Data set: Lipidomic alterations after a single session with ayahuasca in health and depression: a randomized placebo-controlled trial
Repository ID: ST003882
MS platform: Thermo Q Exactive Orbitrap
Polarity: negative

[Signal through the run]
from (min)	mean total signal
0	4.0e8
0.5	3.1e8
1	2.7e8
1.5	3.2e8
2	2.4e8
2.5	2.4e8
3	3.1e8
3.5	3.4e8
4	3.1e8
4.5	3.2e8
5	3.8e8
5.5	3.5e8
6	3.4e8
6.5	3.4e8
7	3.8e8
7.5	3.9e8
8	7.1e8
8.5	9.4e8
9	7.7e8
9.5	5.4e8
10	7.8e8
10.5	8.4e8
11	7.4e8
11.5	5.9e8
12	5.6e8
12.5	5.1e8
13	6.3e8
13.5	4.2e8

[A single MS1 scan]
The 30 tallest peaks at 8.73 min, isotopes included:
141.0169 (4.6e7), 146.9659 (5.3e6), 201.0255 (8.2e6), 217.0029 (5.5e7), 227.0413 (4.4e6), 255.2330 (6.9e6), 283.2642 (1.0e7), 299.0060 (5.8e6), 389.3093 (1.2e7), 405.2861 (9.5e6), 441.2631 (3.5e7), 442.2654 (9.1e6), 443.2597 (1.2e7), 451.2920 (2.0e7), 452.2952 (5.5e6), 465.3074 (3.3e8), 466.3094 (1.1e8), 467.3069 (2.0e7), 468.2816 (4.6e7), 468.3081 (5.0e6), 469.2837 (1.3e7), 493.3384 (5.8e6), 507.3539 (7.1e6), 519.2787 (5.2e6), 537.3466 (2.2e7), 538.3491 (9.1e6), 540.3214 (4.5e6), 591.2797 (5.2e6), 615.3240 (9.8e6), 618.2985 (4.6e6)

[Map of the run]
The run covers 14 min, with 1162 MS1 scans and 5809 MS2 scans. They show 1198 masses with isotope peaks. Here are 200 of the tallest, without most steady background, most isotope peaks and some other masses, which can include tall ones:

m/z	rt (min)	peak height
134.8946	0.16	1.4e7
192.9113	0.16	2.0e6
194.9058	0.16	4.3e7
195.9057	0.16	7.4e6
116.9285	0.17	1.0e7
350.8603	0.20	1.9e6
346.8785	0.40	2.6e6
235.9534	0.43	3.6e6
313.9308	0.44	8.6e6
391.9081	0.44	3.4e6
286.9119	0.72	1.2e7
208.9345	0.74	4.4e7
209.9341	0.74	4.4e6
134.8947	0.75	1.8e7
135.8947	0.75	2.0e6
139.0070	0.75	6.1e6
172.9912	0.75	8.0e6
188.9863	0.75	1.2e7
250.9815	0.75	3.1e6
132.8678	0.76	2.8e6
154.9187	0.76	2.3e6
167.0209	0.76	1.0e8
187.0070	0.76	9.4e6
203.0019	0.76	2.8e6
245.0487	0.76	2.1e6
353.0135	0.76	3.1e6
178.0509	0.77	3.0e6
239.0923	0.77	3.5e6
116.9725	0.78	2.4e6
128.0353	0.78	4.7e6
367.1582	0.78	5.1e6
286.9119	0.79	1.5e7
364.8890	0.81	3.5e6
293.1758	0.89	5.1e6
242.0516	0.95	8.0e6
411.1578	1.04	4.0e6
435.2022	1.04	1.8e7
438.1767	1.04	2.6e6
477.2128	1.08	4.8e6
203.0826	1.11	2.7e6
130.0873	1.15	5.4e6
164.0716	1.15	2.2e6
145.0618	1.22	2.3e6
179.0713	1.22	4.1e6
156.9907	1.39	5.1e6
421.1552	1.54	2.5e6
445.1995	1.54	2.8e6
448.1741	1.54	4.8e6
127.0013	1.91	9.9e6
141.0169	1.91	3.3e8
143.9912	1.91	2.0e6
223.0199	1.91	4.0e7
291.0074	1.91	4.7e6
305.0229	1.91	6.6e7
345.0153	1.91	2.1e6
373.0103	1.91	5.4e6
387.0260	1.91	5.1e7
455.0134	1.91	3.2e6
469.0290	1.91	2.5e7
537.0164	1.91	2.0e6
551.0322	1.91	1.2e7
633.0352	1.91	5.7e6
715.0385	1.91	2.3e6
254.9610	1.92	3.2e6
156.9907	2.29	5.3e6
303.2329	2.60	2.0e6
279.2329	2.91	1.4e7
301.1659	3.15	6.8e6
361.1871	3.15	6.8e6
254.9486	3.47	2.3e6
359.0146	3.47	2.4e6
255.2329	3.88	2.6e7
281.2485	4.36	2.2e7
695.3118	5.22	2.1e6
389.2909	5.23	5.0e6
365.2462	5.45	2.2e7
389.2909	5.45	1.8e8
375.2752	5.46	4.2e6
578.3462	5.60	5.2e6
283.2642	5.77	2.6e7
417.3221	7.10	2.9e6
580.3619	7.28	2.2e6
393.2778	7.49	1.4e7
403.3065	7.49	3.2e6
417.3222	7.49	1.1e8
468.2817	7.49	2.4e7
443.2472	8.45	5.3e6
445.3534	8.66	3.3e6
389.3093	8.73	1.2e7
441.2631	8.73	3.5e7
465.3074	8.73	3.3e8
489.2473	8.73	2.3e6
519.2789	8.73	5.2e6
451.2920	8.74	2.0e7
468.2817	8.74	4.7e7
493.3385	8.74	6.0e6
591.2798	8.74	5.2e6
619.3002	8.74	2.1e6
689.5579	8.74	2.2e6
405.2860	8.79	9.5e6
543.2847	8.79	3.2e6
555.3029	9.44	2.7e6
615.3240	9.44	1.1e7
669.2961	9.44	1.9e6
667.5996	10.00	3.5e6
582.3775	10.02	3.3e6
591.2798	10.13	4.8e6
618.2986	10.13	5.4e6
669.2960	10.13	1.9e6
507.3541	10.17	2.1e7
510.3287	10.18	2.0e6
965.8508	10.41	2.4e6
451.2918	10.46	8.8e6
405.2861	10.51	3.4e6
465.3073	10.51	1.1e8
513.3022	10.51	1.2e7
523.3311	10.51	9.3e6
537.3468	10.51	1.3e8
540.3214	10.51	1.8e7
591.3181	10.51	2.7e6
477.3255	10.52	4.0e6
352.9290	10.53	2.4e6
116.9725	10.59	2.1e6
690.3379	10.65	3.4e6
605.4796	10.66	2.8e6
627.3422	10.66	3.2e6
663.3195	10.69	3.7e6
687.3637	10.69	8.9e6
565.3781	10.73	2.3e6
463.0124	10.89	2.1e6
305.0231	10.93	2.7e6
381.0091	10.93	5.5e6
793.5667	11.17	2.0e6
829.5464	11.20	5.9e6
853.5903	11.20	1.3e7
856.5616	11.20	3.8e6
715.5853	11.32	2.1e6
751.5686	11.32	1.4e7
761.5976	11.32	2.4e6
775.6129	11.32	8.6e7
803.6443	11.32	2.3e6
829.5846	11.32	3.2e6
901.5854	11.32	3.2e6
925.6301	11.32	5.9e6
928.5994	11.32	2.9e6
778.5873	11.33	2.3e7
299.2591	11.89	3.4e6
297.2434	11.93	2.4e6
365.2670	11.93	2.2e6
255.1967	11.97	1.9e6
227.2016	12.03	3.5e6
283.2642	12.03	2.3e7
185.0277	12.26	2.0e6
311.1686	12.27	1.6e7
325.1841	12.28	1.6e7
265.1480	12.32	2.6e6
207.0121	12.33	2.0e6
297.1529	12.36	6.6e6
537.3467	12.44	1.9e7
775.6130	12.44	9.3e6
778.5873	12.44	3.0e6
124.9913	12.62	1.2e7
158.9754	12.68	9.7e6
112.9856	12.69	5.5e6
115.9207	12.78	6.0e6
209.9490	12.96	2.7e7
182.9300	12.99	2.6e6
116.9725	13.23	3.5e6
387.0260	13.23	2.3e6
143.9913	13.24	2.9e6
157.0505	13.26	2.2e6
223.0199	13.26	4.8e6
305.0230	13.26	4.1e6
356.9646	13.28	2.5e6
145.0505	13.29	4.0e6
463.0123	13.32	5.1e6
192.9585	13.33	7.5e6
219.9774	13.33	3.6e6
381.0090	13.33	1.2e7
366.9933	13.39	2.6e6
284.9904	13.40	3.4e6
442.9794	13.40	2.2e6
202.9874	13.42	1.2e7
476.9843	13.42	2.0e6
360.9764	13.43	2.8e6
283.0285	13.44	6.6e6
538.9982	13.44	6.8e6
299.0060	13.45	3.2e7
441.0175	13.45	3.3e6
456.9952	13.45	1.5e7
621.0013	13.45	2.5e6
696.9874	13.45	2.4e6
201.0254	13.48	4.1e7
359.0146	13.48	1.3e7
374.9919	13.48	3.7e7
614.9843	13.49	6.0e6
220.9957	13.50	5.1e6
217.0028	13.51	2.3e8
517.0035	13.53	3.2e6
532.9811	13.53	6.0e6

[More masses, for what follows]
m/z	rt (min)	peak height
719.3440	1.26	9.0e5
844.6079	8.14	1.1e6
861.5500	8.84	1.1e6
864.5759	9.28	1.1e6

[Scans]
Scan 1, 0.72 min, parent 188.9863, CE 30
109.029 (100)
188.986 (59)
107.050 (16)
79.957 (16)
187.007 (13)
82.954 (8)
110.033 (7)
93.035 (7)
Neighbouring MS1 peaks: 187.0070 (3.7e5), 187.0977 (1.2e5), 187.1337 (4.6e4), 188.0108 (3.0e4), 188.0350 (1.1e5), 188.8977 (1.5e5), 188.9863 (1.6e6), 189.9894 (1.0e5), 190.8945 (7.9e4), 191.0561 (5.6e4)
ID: Likely formula C6H6O5S ([M-H]-, ion C6H5O5S-).
Chance of each structure for C6H6O5S [M-H]-: Pyrocatechol sulfate, O=S(=O)(O)Oc1ccccc1O: 45% | Quinol sulfate, O=S(=O)(O)Oc1ccc(O)cc1: 5% | 2,6-dioxocyclohex-3-ene-1-sulfonic acid, O=C1C=CCC(=O)C1S(=O)(=O)O: 3% | not listed: 47%
Assigned peaks: 93.035 C6H5O- (loss of O4S) | 109.029 C6H5O2- (loss of SO3) | 188.986 precursor

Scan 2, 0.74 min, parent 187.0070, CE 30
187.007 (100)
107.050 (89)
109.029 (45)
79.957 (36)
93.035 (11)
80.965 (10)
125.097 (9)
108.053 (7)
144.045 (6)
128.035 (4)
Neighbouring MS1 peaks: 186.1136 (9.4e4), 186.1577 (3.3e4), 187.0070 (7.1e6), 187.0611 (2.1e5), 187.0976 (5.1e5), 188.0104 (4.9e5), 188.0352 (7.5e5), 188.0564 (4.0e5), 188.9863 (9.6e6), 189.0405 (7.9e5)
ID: Likely formula C7H8O4S ([M-H]-, ion C7H7O4S-). Class: Organic sulfuric acids and derivatives.
Chance of each structure for C7H8O4S [M-H]-: p-Cresol sulfate, Cc1ccc(OS(=O)(=O)O)cc1: 23% | o-cresol sulfate, Cc1ccccc1OS(=O)(=O)O: 7% | (3-methylphenyl) hydrogen sulfate, Cc1cccc(OS(=O)(=O)O)c1: 3% | not listed: 67%
Assigned peaks: 80.965 HO3S- (loss of C7H6O) | 93.035 C6H5O- (loss of CH2O3S) | 107.050 C7H7O- (loss of SO3) | 109.029 C6H5O2- (loss of CH2O2S) | 187.007 precursor

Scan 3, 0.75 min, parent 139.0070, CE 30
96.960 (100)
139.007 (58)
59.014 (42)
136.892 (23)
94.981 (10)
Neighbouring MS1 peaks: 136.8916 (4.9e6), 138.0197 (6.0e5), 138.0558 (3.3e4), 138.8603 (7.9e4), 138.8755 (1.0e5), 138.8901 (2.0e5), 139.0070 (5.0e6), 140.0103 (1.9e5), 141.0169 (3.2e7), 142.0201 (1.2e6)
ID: Likely formula C3H8O4S ([M-H]-, ion C3H7O4S-).
Assigned peaks: 59.014 C2H3O2- (loss of CH4O2S) | 94.981 CH3O3S- (loss of C2H4O) | 96.960 HO4S- (loss of C3H6) | 139.007 precursor

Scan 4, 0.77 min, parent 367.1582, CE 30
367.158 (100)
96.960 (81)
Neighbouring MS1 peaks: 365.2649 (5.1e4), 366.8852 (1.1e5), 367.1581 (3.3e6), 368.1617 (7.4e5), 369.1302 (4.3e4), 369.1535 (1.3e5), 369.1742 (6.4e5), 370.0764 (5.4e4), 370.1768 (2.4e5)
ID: Tentatively dehydroepiandrosterone sulfate, CC12CCC3C(CC=C4CC(OS(=O)(=O)O)CCC43C)C1CCC2=O (C19H28O5S, [M-H]-).
Chance of each structure for C19H28O5S [M-H]-: dehydroepiandrosterone sulfate, CC12CCC3C(CC=C4CC(OS(=O)(=O)O)CCC43C)C1CCC2=O: 59% | CC1CC2C(CC=C3CC(OS(=O)(=O)O)CCC32C)C2CCC(=O)C12: 8% | testosterone sulfate, CC12CCC(=O)C=C1CCC1C2CCC2(C)C(OS(=O)(=O)O)CCC12: 4% | not listed: 29%
Assigned peaks: 96.960 HO4S- | 367.158 precursor

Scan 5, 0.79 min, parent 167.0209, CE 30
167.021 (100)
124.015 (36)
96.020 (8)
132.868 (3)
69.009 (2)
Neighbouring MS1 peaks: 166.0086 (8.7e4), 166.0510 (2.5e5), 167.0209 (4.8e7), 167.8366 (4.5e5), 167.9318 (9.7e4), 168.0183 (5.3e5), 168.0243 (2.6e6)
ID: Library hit: Uric acid; C5H4N4O3; [M-H]-; O=c1[nH]c(=O)c2[nH]c(=O)[nH]c2[nH]1. Isomers are not excluded.
Assigned peaks: 69.009 C2HN2O- (loss of C3H2N2O2) | 96.020 C3H2N3O- (loss of C2HNO2) | 124.015 C4H2N3O2- (loss of HNCO) | 167.021 precursor

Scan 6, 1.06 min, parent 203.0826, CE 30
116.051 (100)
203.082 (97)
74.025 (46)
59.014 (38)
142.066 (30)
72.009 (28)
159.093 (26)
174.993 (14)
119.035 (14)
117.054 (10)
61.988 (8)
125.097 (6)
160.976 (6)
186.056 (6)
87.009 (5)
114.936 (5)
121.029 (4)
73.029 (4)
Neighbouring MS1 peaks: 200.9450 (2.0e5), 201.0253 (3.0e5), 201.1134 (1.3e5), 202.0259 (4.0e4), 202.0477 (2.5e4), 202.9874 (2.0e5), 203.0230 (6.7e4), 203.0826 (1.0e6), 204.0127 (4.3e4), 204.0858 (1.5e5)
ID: C11H12N2O2, [M-H]-: Tryptophan or an isomer (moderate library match). C(=O)(O)C(N)Cc1c[nH]c2ccccc12.
Assigned peaks: 72.009 C2H2NO2- (loss of C9H9N) | 74.025 C2H4NO2- (loss of C9H7N) | 116.051 C8H6N- (loss of C3H5NO2) | 142.066 C10H8N- (loss of CH3NO2) | 159.093 C10H11N2- (loss of CO2) | 186.056 C11H8NO2- (loss of NH3) | 203.082 precursor

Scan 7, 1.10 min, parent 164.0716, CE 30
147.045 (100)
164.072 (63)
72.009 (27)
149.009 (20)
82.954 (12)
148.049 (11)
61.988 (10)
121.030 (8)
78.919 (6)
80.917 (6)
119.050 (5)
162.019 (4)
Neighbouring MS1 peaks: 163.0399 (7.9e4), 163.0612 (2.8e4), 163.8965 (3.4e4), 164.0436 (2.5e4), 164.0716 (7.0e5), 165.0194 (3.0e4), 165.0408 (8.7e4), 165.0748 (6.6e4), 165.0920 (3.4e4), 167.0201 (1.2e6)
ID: [M-H]- of C9H11NO2, probably Phenylalanine, NC(Cc1ccccc1)C(=O)O.
Chance of each structure for C9H11NO2 [M-H]-: Phenylalanine, NC(Cc1ccccc1)C(=O)O: 88% | not listed: 12%
Assigned peaks: 72.009 C2H2NO2- (loss of C7H8) | 119.050 C8H7O- (loss of CH3NO) | 121.030 C7H5O2- (loss of C2H5N) | 147.045 C9H7O2- (loss of NH3) | 164.072 precursor

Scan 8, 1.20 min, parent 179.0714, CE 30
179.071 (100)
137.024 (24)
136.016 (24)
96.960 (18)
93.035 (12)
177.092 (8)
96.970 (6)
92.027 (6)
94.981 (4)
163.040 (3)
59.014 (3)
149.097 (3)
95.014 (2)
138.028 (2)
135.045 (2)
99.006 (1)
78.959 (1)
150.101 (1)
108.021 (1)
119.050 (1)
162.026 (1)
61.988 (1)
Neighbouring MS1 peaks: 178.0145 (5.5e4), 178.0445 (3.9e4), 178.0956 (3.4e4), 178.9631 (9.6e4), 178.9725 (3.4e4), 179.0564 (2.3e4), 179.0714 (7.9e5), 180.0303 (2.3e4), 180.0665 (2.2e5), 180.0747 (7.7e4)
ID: [M-H]- of C10H12O3; a weak lead is Propylparaben, CCCOC(=O)c1ccc(O)cc1 or something close to it. Class: Benzene and substituted derivatives.
Chance of each structure for C10H12O3 [M-H]-: Propylparaben, CCCOC(=O)c1ccc(O)cc1: 46% | Propyl 2-furanacrylate, CCCOC(=O)C=Cc1ccco1: 29% | Isopropylparaben, CC(C)OC(=O)c1ccc(O)cc1: 16% | not listed: 9%
Assigned peaks: 59.014 C2H3O2- (loss of C8H8O) | 92.027 C6H4O-• | 93.035 C6H5O- (loss of C4H6O2) | 95.014 C5H3O2- (loss of C5H8O) | 119.050 C8H7O- (loss of C2H4O2) | 135.045 C8H7O2- (loss of C2H4O) | 136.016 C7H4O3-• | 137.024 C7H5O3- (loss of C3H6) | 163.040 C9H7O3- (loss of CH4) | 179.071 precursor

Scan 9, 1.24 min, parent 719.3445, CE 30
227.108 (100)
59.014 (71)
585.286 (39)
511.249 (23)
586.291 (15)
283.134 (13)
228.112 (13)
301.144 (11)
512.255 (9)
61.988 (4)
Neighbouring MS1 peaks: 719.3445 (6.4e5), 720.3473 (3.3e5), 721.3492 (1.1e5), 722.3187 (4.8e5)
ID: Tentatively CC(C)(c1ccc(OCC(O)CO)cc1)c1ccc(OCC(O)COc2ccc(C(C)(C)c3ccc(OCC(O)CO)cc3)cc2)cc1 (C39H48O9, [M+CH3COO]-).
Chance of each structure for C39H48O9 [M+CH3COO]-: CC(C)(c1ccc(OCC(O)CO)cc1)c1ccc(OCC(O)COc2ccc(C(C)(C)c3ccc(OCC(O)CO)cc3)cc2)cc1: 56% | not listed: 44%
Assigned peaks: 59.014 C2H3O2- | 227.108 C15H15O2- | 283.134 C18H19O3- | 301.144 C18H21O4- | 511.249 C33H35O5- | 585.286 C36H41O7- (loss of C5H10O4)

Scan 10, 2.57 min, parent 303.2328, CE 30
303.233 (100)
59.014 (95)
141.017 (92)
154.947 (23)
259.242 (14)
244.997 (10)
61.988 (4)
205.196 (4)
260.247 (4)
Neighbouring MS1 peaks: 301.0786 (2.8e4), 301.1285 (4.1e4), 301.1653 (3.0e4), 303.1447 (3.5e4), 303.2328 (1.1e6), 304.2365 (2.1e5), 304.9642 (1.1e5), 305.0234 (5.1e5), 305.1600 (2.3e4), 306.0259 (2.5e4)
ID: Likely the lipid FA 20:4 (C20H32O2, [M-H]-).

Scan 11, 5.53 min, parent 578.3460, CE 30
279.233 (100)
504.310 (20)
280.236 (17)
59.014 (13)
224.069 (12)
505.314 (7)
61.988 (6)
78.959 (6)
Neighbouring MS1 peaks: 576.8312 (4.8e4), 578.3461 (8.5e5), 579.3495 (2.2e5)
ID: Likely the lipid LPC 18:2 (C26H50NO7P, [M+CH3COO]-).
Assigned peaks: 59.014 C2H3O2- | 78.959 O3P- | 224.069 C7H15NO5P- | 279.233 C18H31O2- | 504.310 C25H47NO7P- (loss of C3H6O2)

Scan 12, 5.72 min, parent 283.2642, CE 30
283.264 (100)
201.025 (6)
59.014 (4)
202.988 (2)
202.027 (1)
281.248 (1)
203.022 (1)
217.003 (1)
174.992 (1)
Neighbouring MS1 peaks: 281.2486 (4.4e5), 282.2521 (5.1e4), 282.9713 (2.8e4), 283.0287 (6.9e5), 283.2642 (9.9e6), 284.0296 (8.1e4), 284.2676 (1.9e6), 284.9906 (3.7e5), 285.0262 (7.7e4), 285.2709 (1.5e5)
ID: Likely formula C18H36O2 ([M-H]-, ion C18H35O2-).

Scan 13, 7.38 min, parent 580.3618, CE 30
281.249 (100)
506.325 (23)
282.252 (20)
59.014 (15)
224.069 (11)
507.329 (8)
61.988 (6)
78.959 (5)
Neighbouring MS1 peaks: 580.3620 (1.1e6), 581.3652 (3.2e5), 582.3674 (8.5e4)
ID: Tentatively the lipid LPC 18:1 (C26H52NO7P, [M+CH3COO]-).
Assigned peaks: 59.014 C2H3O2- | 78.959 O3P- | 224.069 C7H15NO5P- | 281.249 C18H33O2- | 506.325 C25H49NO7P- (loss of C3H6O2)

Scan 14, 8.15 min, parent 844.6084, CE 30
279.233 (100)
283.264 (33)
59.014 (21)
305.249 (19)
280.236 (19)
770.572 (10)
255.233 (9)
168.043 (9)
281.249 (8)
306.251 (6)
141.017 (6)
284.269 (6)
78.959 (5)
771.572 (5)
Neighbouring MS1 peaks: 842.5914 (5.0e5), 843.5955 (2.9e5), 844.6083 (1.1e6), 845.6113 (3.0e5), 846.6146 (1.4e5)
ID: [M+CH3COO]- of PC 18:0_18:2, C44H84NO8P (rule-based lipid annotation). Double-bond positions are not determined.
Assigned peaks: 59.014 C2H3O2- | 78.959 O3P- | 168.043 C4H11NO4P- | 255.233 C16H31O2- | 279.233 C18H31O2- | 281.249 C18H33O2- | 283.264 C18H35O2- | 305.249 C20H33O2- | 770.572 C43H81NO8P- (loss of C3H6O2)

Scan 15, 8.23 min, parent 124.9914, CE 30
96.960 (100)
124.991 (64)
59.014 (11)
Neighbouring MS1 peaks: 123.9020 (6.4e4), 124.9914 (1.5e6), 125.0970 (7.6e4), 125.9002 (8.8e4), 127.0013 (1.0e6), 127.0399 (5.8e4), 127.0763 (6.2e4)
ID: [M-H]- of C2H6O4S, probably Ethyl sulfate, CCOS(=O)(=O)O.
Chance of each structure for C2H6O4S [M-H]-: Ethyl sulfate, CCOS(=O)(=O)O: 88% | not listed: 12%
Assigned peaks: 59.014 C2H3O2- (loss of H2O2S) | 96.960 HO4S- hydrogen sulfate | 124.991 precursor

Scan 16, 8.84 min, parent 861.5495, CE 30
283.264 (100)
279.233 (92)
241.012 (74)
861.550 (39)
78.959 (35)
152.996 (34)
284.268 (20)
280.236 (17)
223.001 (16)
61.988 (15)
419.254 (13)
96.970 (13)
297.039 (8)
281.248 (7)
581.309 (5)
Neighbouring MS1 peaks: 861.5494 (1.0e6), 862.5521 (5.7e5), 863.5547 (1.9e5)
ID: Lipid: PI 18:0_18:2 (C45H83O13P, [M-H]-). Chain lengths come from the fragments; sn-positions and double-bond positions are open.
Assigned peaks: 78.959 O3P- | 96.970 H2O4P- | 152.996 C3H6O5P- | 223.001 C6H8O7P- | 241.012 C6H10O8P- | 279.233 C18H31O2- | 281.248 C18H33O2- | 283.264 C18H35O2- | 297.039 C9H14O9P- | 581.309 C27H50O11P- | 861.550 precursor

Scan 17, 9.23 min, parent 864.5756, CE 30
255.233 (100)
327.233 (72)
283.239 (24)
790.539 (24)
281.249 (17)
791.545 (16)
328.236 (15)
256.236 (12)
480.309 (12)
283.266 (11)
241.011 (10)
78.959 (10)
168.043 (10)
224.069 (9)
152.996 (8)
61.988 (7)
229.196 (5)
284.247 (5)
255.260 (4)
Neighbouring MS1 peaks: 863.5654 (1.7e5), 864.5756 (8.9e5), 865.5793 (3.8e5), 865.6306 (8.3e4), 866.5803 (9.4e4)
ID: PC 16:0_22:6, C46H80NO8P, [M+CH3COO]-; phosphatidylcholine by its class-specific fragments.
Assigned peaks: 78.959 O3P- | 152.996 C3H6O5P- | 168.043 C4H11NO4P- | 224.069 C7H15NO5P- | 229.196 C17H25- | 255.233 C16H31O2- | 281.249 C18H33O2- | 327.233 C22H31O2- | 480.309 C23H47NO7P- | 790.539 C45H77NO8P- (loss of C3H6O2) | 791.545 C45H78NO8P-•

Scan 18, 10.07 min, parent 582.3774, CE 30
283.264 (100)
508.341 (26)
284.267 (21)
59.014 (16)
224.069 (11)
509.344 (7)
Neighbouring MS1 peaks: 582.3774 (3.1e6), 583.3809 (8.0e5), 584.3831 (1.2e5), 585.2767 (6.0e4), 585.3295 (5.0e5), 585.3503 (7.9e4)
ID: Lipid LPC 18:0 (C26H54NO7P, [M+CH3COO]-), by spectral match. Branching and the place of the chain on the backbone are not determined.
Assigned peaks: 224.069 C7H15NO5P- | 283.264 C18H35O2- | 508.341 C25H51NO7P- (loss of C3H6O2)

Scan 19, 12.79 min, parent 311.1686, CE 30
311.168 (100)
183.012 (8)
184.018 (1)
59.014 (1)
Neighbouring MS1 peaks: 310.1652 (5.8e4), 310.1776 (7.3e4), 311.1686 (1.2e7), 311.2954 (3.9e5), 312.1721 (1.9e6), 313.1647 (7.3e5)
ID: Likely formula C17H28O3S ([M-H]-, ion C17H27O3S-).
Chance of each structure for C17H28O3S [M-H]-: 4-undecan-3-ylbenzenesulfonic acid, CCCCCCCCC(CC)c1ccc(S(=O)(=O)O)cc1: 13% | 4-undecan-6-ylbenzenesulfonic acid, CCCCCC(CCCCC)c1ccc(S(=O)(=O)O)cc1: 11% | C11-LAS, CCCCCCC(CCCC)c1ccc(S(=O)(=O)O)cc1: 7% | 4-undecan-2-ylbenzenesulfonic acid, CCCCCCCCCC(C)c1ccc(S(=O)(=O)O)cc1: 7% | not listed: 62%
Assigned peaks: 59.014 C2H3O2- | 183.012 C8H7O3S- (loss of C9H20) | 311.168 precursor

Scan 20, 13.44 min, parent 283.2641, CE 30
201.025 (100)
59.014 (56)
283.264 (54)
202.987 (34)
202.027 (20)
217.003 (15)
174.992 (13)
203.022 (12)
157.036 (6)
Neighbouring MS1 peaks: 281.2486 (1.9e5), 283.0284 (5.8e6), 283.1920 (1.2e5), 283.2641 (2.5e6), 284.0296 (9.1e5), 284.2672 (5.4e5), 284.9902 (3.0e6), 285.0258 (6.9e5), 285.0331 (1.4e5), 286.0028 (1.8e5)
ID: Likely formula C18H36O2 ([M-H]-, ion C18H35O2-). Much of the strong signal is not assigned to this ion. The spectrum may be mixed.

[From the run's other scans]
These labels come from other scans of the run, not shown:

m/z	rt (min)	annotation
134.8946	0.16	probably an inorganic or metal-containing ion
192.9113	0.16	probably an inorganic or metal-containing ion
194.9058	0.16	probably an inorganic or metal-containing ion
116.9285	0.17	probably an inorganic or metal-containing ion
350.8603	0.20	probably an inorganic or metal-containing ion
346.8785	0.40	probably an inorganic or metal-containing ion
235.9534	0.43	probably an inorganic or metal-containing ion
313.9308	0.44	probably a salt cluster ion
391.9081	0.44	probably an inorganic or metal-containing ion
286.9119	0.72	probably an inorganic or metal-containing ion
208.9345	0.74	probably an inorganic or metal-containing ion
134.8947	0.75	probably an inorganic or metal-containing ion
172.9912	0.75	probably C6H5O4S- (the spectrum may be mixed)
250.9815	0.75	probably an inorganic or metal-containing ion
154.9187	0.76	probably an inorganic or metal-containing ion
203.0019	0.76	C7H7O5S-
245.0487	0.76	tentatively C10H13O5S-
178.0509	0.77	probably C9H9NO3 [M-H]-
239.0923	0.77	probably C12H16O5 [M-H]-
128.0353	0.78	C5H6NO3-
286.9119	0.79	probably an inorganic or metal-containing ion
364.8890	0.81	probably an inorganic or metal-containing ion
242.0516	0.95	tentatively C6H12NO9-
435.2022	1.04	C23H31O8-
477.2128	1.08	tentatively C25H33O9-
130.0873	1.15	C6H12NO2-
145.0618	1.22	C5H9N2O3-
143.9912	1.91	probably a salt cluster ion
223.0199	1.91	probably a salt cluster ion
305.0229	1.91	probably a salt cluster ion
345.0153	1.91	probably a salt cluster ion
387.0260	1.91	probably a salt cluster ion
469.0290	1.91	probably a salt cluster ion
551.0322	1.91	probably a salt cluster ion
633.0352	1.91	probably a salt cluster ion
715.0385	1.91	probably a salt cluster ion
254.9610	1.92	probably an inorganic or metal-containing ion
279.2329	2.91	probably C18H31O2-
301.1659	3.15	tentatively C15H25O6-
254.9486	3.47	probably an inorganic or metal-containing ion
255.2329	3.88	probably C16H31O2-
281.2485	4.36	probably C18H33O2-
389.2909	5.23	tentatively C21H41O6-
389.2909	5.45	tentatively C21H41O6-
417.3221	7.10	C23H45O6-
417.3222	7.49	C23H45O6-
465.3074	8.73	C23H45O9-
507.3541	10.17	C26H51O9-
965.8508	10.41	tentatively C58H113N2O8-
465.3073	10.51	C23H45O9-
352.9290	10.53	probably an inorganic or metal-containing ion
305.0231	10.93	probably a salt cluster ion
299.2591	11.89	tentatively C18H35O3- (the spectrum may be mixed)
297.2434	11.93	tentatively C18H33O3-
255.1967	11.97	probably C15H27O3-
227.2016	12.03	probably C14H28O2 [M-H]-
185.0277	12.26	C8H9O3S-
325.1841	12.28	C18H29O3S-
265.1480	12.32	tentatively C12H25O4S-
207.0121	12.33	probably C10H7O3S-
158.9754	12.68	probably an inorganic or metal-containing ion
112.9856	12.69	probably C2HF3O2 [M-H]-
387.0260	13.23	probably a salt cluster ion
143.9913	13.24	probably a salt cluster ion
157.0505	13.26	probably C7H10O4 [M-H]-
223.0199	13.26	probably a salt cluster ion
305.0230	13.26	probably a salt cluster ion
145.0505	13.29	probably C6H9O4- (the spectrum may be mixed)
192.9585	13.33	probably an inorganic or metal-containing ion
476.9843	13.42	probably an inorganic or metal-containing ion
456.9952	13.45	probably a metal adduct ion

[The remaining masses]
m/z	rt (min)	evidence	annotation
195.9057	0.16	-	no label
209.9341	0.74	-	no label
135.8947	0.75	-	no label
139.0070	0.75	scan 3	probably C3H8O4S [M-H]-
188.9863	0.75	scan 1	probably C6H6O5S [M-H]-
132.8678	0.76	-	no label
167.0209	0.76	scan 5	putatively Uric acid, C5H4N4O3 [M-H]-
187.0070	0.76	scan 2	probably C7H8O4S [M-H]-
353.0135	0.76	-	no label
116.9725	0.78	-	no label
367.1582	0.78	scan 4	tentatively dehydroepiandrosterone sulfate, C19H28O5S [M-H]-
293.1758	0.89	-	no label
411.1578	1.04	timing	probably [M+Cl]- of the molecule that gives 435.2022 (C21H28O6)
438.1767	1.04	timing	probably [M+NO3]- of the molecule that gives 435.2022 (C21H28O6)
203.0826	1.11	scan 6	tentatively Tryptophan or an isomer, C11H12N2O2 [M-H]-
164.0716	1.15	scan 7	likely Phenylalanine, C9H11NO2 [M-H]-
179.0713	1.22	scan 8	tentatively Propylparaben or an isomer, C10H12O3 [M-H]-
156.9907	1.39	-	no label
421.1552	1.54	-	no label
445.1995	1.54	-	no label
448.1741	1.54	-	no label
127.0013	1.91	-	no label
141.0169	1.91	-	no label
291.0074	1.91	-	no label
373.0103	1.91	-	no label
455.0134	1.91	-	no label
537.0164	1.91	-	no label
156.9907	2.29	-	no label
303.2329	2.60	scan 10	likely FA 20:4, C20H32O2 [M-H]-
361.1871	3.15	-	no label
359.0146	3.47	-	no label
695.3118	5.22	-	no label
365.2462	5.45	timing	probably [M+Cl]- of the molecule that gives 389.2909 (tentatively C19H38O4)
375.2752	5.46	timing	probably [M+HCOO]- of the molecule that gives 389.2909 (tentatively C19H38O4)
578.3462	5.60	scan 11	likely LPC 18:2, C26H50NO7P [M+CH3COO]-
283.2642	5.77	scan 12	probably C18H36O2 [M-H]-
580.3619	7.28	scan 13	tentatively LPC 18:1, C26H52NO7P [M+CH3COO]-
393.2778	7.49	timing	probably [M+Cl]- of the molecule that gives 417.3222 (C21H42O4)
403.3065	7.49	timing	probably [M+HCOO]- of the molecule that gives 417.3222 (C21H42O4)
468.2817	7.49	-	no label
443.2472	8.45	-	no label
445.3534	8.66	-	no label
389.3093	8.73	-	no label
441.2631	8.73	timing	probably [M+Cl]- of the molecule that gives 465.3074 (C21H42O7)
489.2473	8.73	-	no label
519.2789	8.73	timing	probably [M+CF3COO]- of the molecule that gives 465.3074 (C21H42O7)
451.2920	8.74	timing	probably [M+HCOO]- of the molecule that gives 465.3074 (C21H42O7)
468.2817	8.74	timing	probably [M+NO3]- of the molecule that gives 465.3074 (C21H42O7)
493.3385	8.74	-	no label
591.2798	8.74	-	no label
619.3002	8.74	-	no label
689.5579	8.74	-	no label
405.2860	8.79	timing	probably [M-H]- of the molecule that gives 465.3074 (C21H42O7)
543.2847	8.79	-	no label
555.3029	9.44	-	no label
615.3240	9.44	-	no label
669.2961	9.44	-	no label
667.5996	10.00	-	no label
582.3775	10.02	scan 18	putatively LPC 18:0, C26H54NO7P [M+CH3COO]-
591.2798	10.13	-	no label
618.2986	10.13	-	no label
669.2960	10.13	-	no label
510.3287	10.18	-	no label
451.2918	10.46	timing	probably [M+HCOO]- of the molecule that gives 465.3073 (C21H42O7)
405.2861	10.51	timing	probably [M-H]- of the molecule that gives 465.3073 (C21H42O7)
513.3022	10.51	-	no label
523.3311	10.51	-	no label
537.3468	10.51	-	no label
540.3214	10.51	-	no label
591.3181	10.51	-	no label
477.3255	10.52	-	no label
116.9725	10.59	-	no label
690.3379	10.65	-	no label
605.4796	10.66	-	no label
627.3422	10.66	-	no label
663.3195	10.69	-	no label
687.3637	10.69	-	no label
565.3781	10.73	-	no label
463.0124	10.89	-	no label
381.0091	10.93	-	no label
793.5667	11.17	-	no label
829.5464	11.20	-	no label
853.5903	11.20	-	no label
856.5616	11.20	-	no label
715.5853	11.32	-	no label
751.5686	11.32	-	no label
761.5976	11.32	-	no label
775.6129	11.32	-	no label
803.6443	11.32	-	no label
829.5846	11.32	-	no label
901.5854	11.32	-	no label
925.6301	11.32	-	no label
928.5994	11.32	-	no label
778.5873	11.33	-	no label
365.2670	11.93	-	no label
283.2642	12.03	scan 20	probably C18H36O2 [M-H]- (the spectrum may be mixed)
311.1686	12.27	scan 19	probably C17H28O3S [M-H]-
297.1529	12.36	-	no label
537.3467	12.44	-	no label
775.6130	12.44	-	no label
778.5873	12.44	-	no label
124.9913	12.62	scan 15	likely Ethyl sulfate, C2H6O4S [M-H]-
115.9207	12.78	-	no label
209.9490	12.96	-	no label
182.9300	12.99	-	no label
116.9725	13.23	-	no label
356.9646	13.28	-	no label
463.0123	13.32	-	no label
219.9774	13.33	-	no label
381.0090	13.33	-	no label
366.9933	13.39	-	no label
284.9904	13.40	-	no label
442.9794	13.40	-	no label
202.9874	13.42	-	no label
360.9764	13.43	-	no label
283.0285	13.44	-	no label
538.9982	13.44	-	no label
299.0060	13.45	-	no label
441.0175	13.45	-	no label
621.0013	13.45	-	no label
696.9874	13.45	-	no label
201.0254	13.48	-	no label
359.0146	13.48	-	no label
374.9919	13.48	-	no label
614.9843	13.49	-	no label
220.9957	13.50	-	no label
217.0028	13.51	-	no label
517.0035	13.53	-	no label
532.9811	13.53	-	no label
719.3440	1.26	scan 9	tentatively CC(C)(c1ccc(OCC(O)CO)cc1)c1ccc(OCC(O)COc2ccc(C(C)(C)c3ccc(OCC(O)CO)cc3)cc2)cc1, C39H48O9 [M+CH3COO]-, usually a lab contaminant
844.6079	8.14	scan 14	PC 18:0_18:2, C44H84NO8P [M+CH3COO]-
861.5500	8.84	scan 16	PI 18:0_18:2, C45H83O13P [M-H]-
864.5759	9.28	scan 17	PC 16:0_22:6, C46H80NO8P [M+CH3COO]-

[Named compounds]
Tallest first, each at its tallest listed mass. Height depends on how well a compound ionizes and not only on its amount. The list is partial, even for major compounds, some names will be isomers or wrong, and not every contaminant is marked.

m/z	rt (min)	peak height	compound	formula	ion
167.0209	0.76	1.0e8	putatively Uric acid	C5H4N4O3	[M-H]-
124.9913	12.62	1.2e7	likely Ethyl sulfate	C2H6O4S	[M-H]-
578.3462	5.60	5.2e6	likely LPC 18:2	C26H50NO7P	[M+CH3COO]-
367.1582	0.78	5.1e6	tentatively dehydroepiandrosterone sulfate	C19H28O5S	[M-H]-
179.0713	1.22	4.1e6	tentatively Propylparaben or an isomer	C10H12O3	[M-H]-
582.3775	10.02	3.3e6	putatively LPC 18:0	C26H54NO7P	[M+CH3COO]-
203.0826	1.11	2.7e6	tentatively Tryptophan or an isomer	C11H12N2O2	[M-H]-
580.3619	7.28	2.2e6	tentatively LPC 18:1	C26H52NO7P	[M+CH3COO]-
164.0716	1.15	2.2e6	likely Phenylalanine	C9H11NO2	[M-H]-
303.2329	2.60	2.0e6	likely FA 20:4	C20H32O2	[M-H]-
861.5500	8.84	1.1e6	PI 18:0_18:2	C45H83O13P	[M-H]-
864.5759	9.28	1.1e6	PC 16:0_22:6	C46H80NO8P	[M+CH3COO]-
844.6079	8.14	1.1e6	PC 18:0_18:2	C44H84NO8P	[M+CH3COO]-
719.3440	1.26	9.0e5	tentatively CC(C)(c1ccc(OCC(O)CO)cc1)c1ccc(OCC(O)COc2ccc(C(C)(C)c3ccc(OCC(O)CO)cc3)cc2)cc1, usually a lab contaminant	C39H48O9	[M+CH3COO]-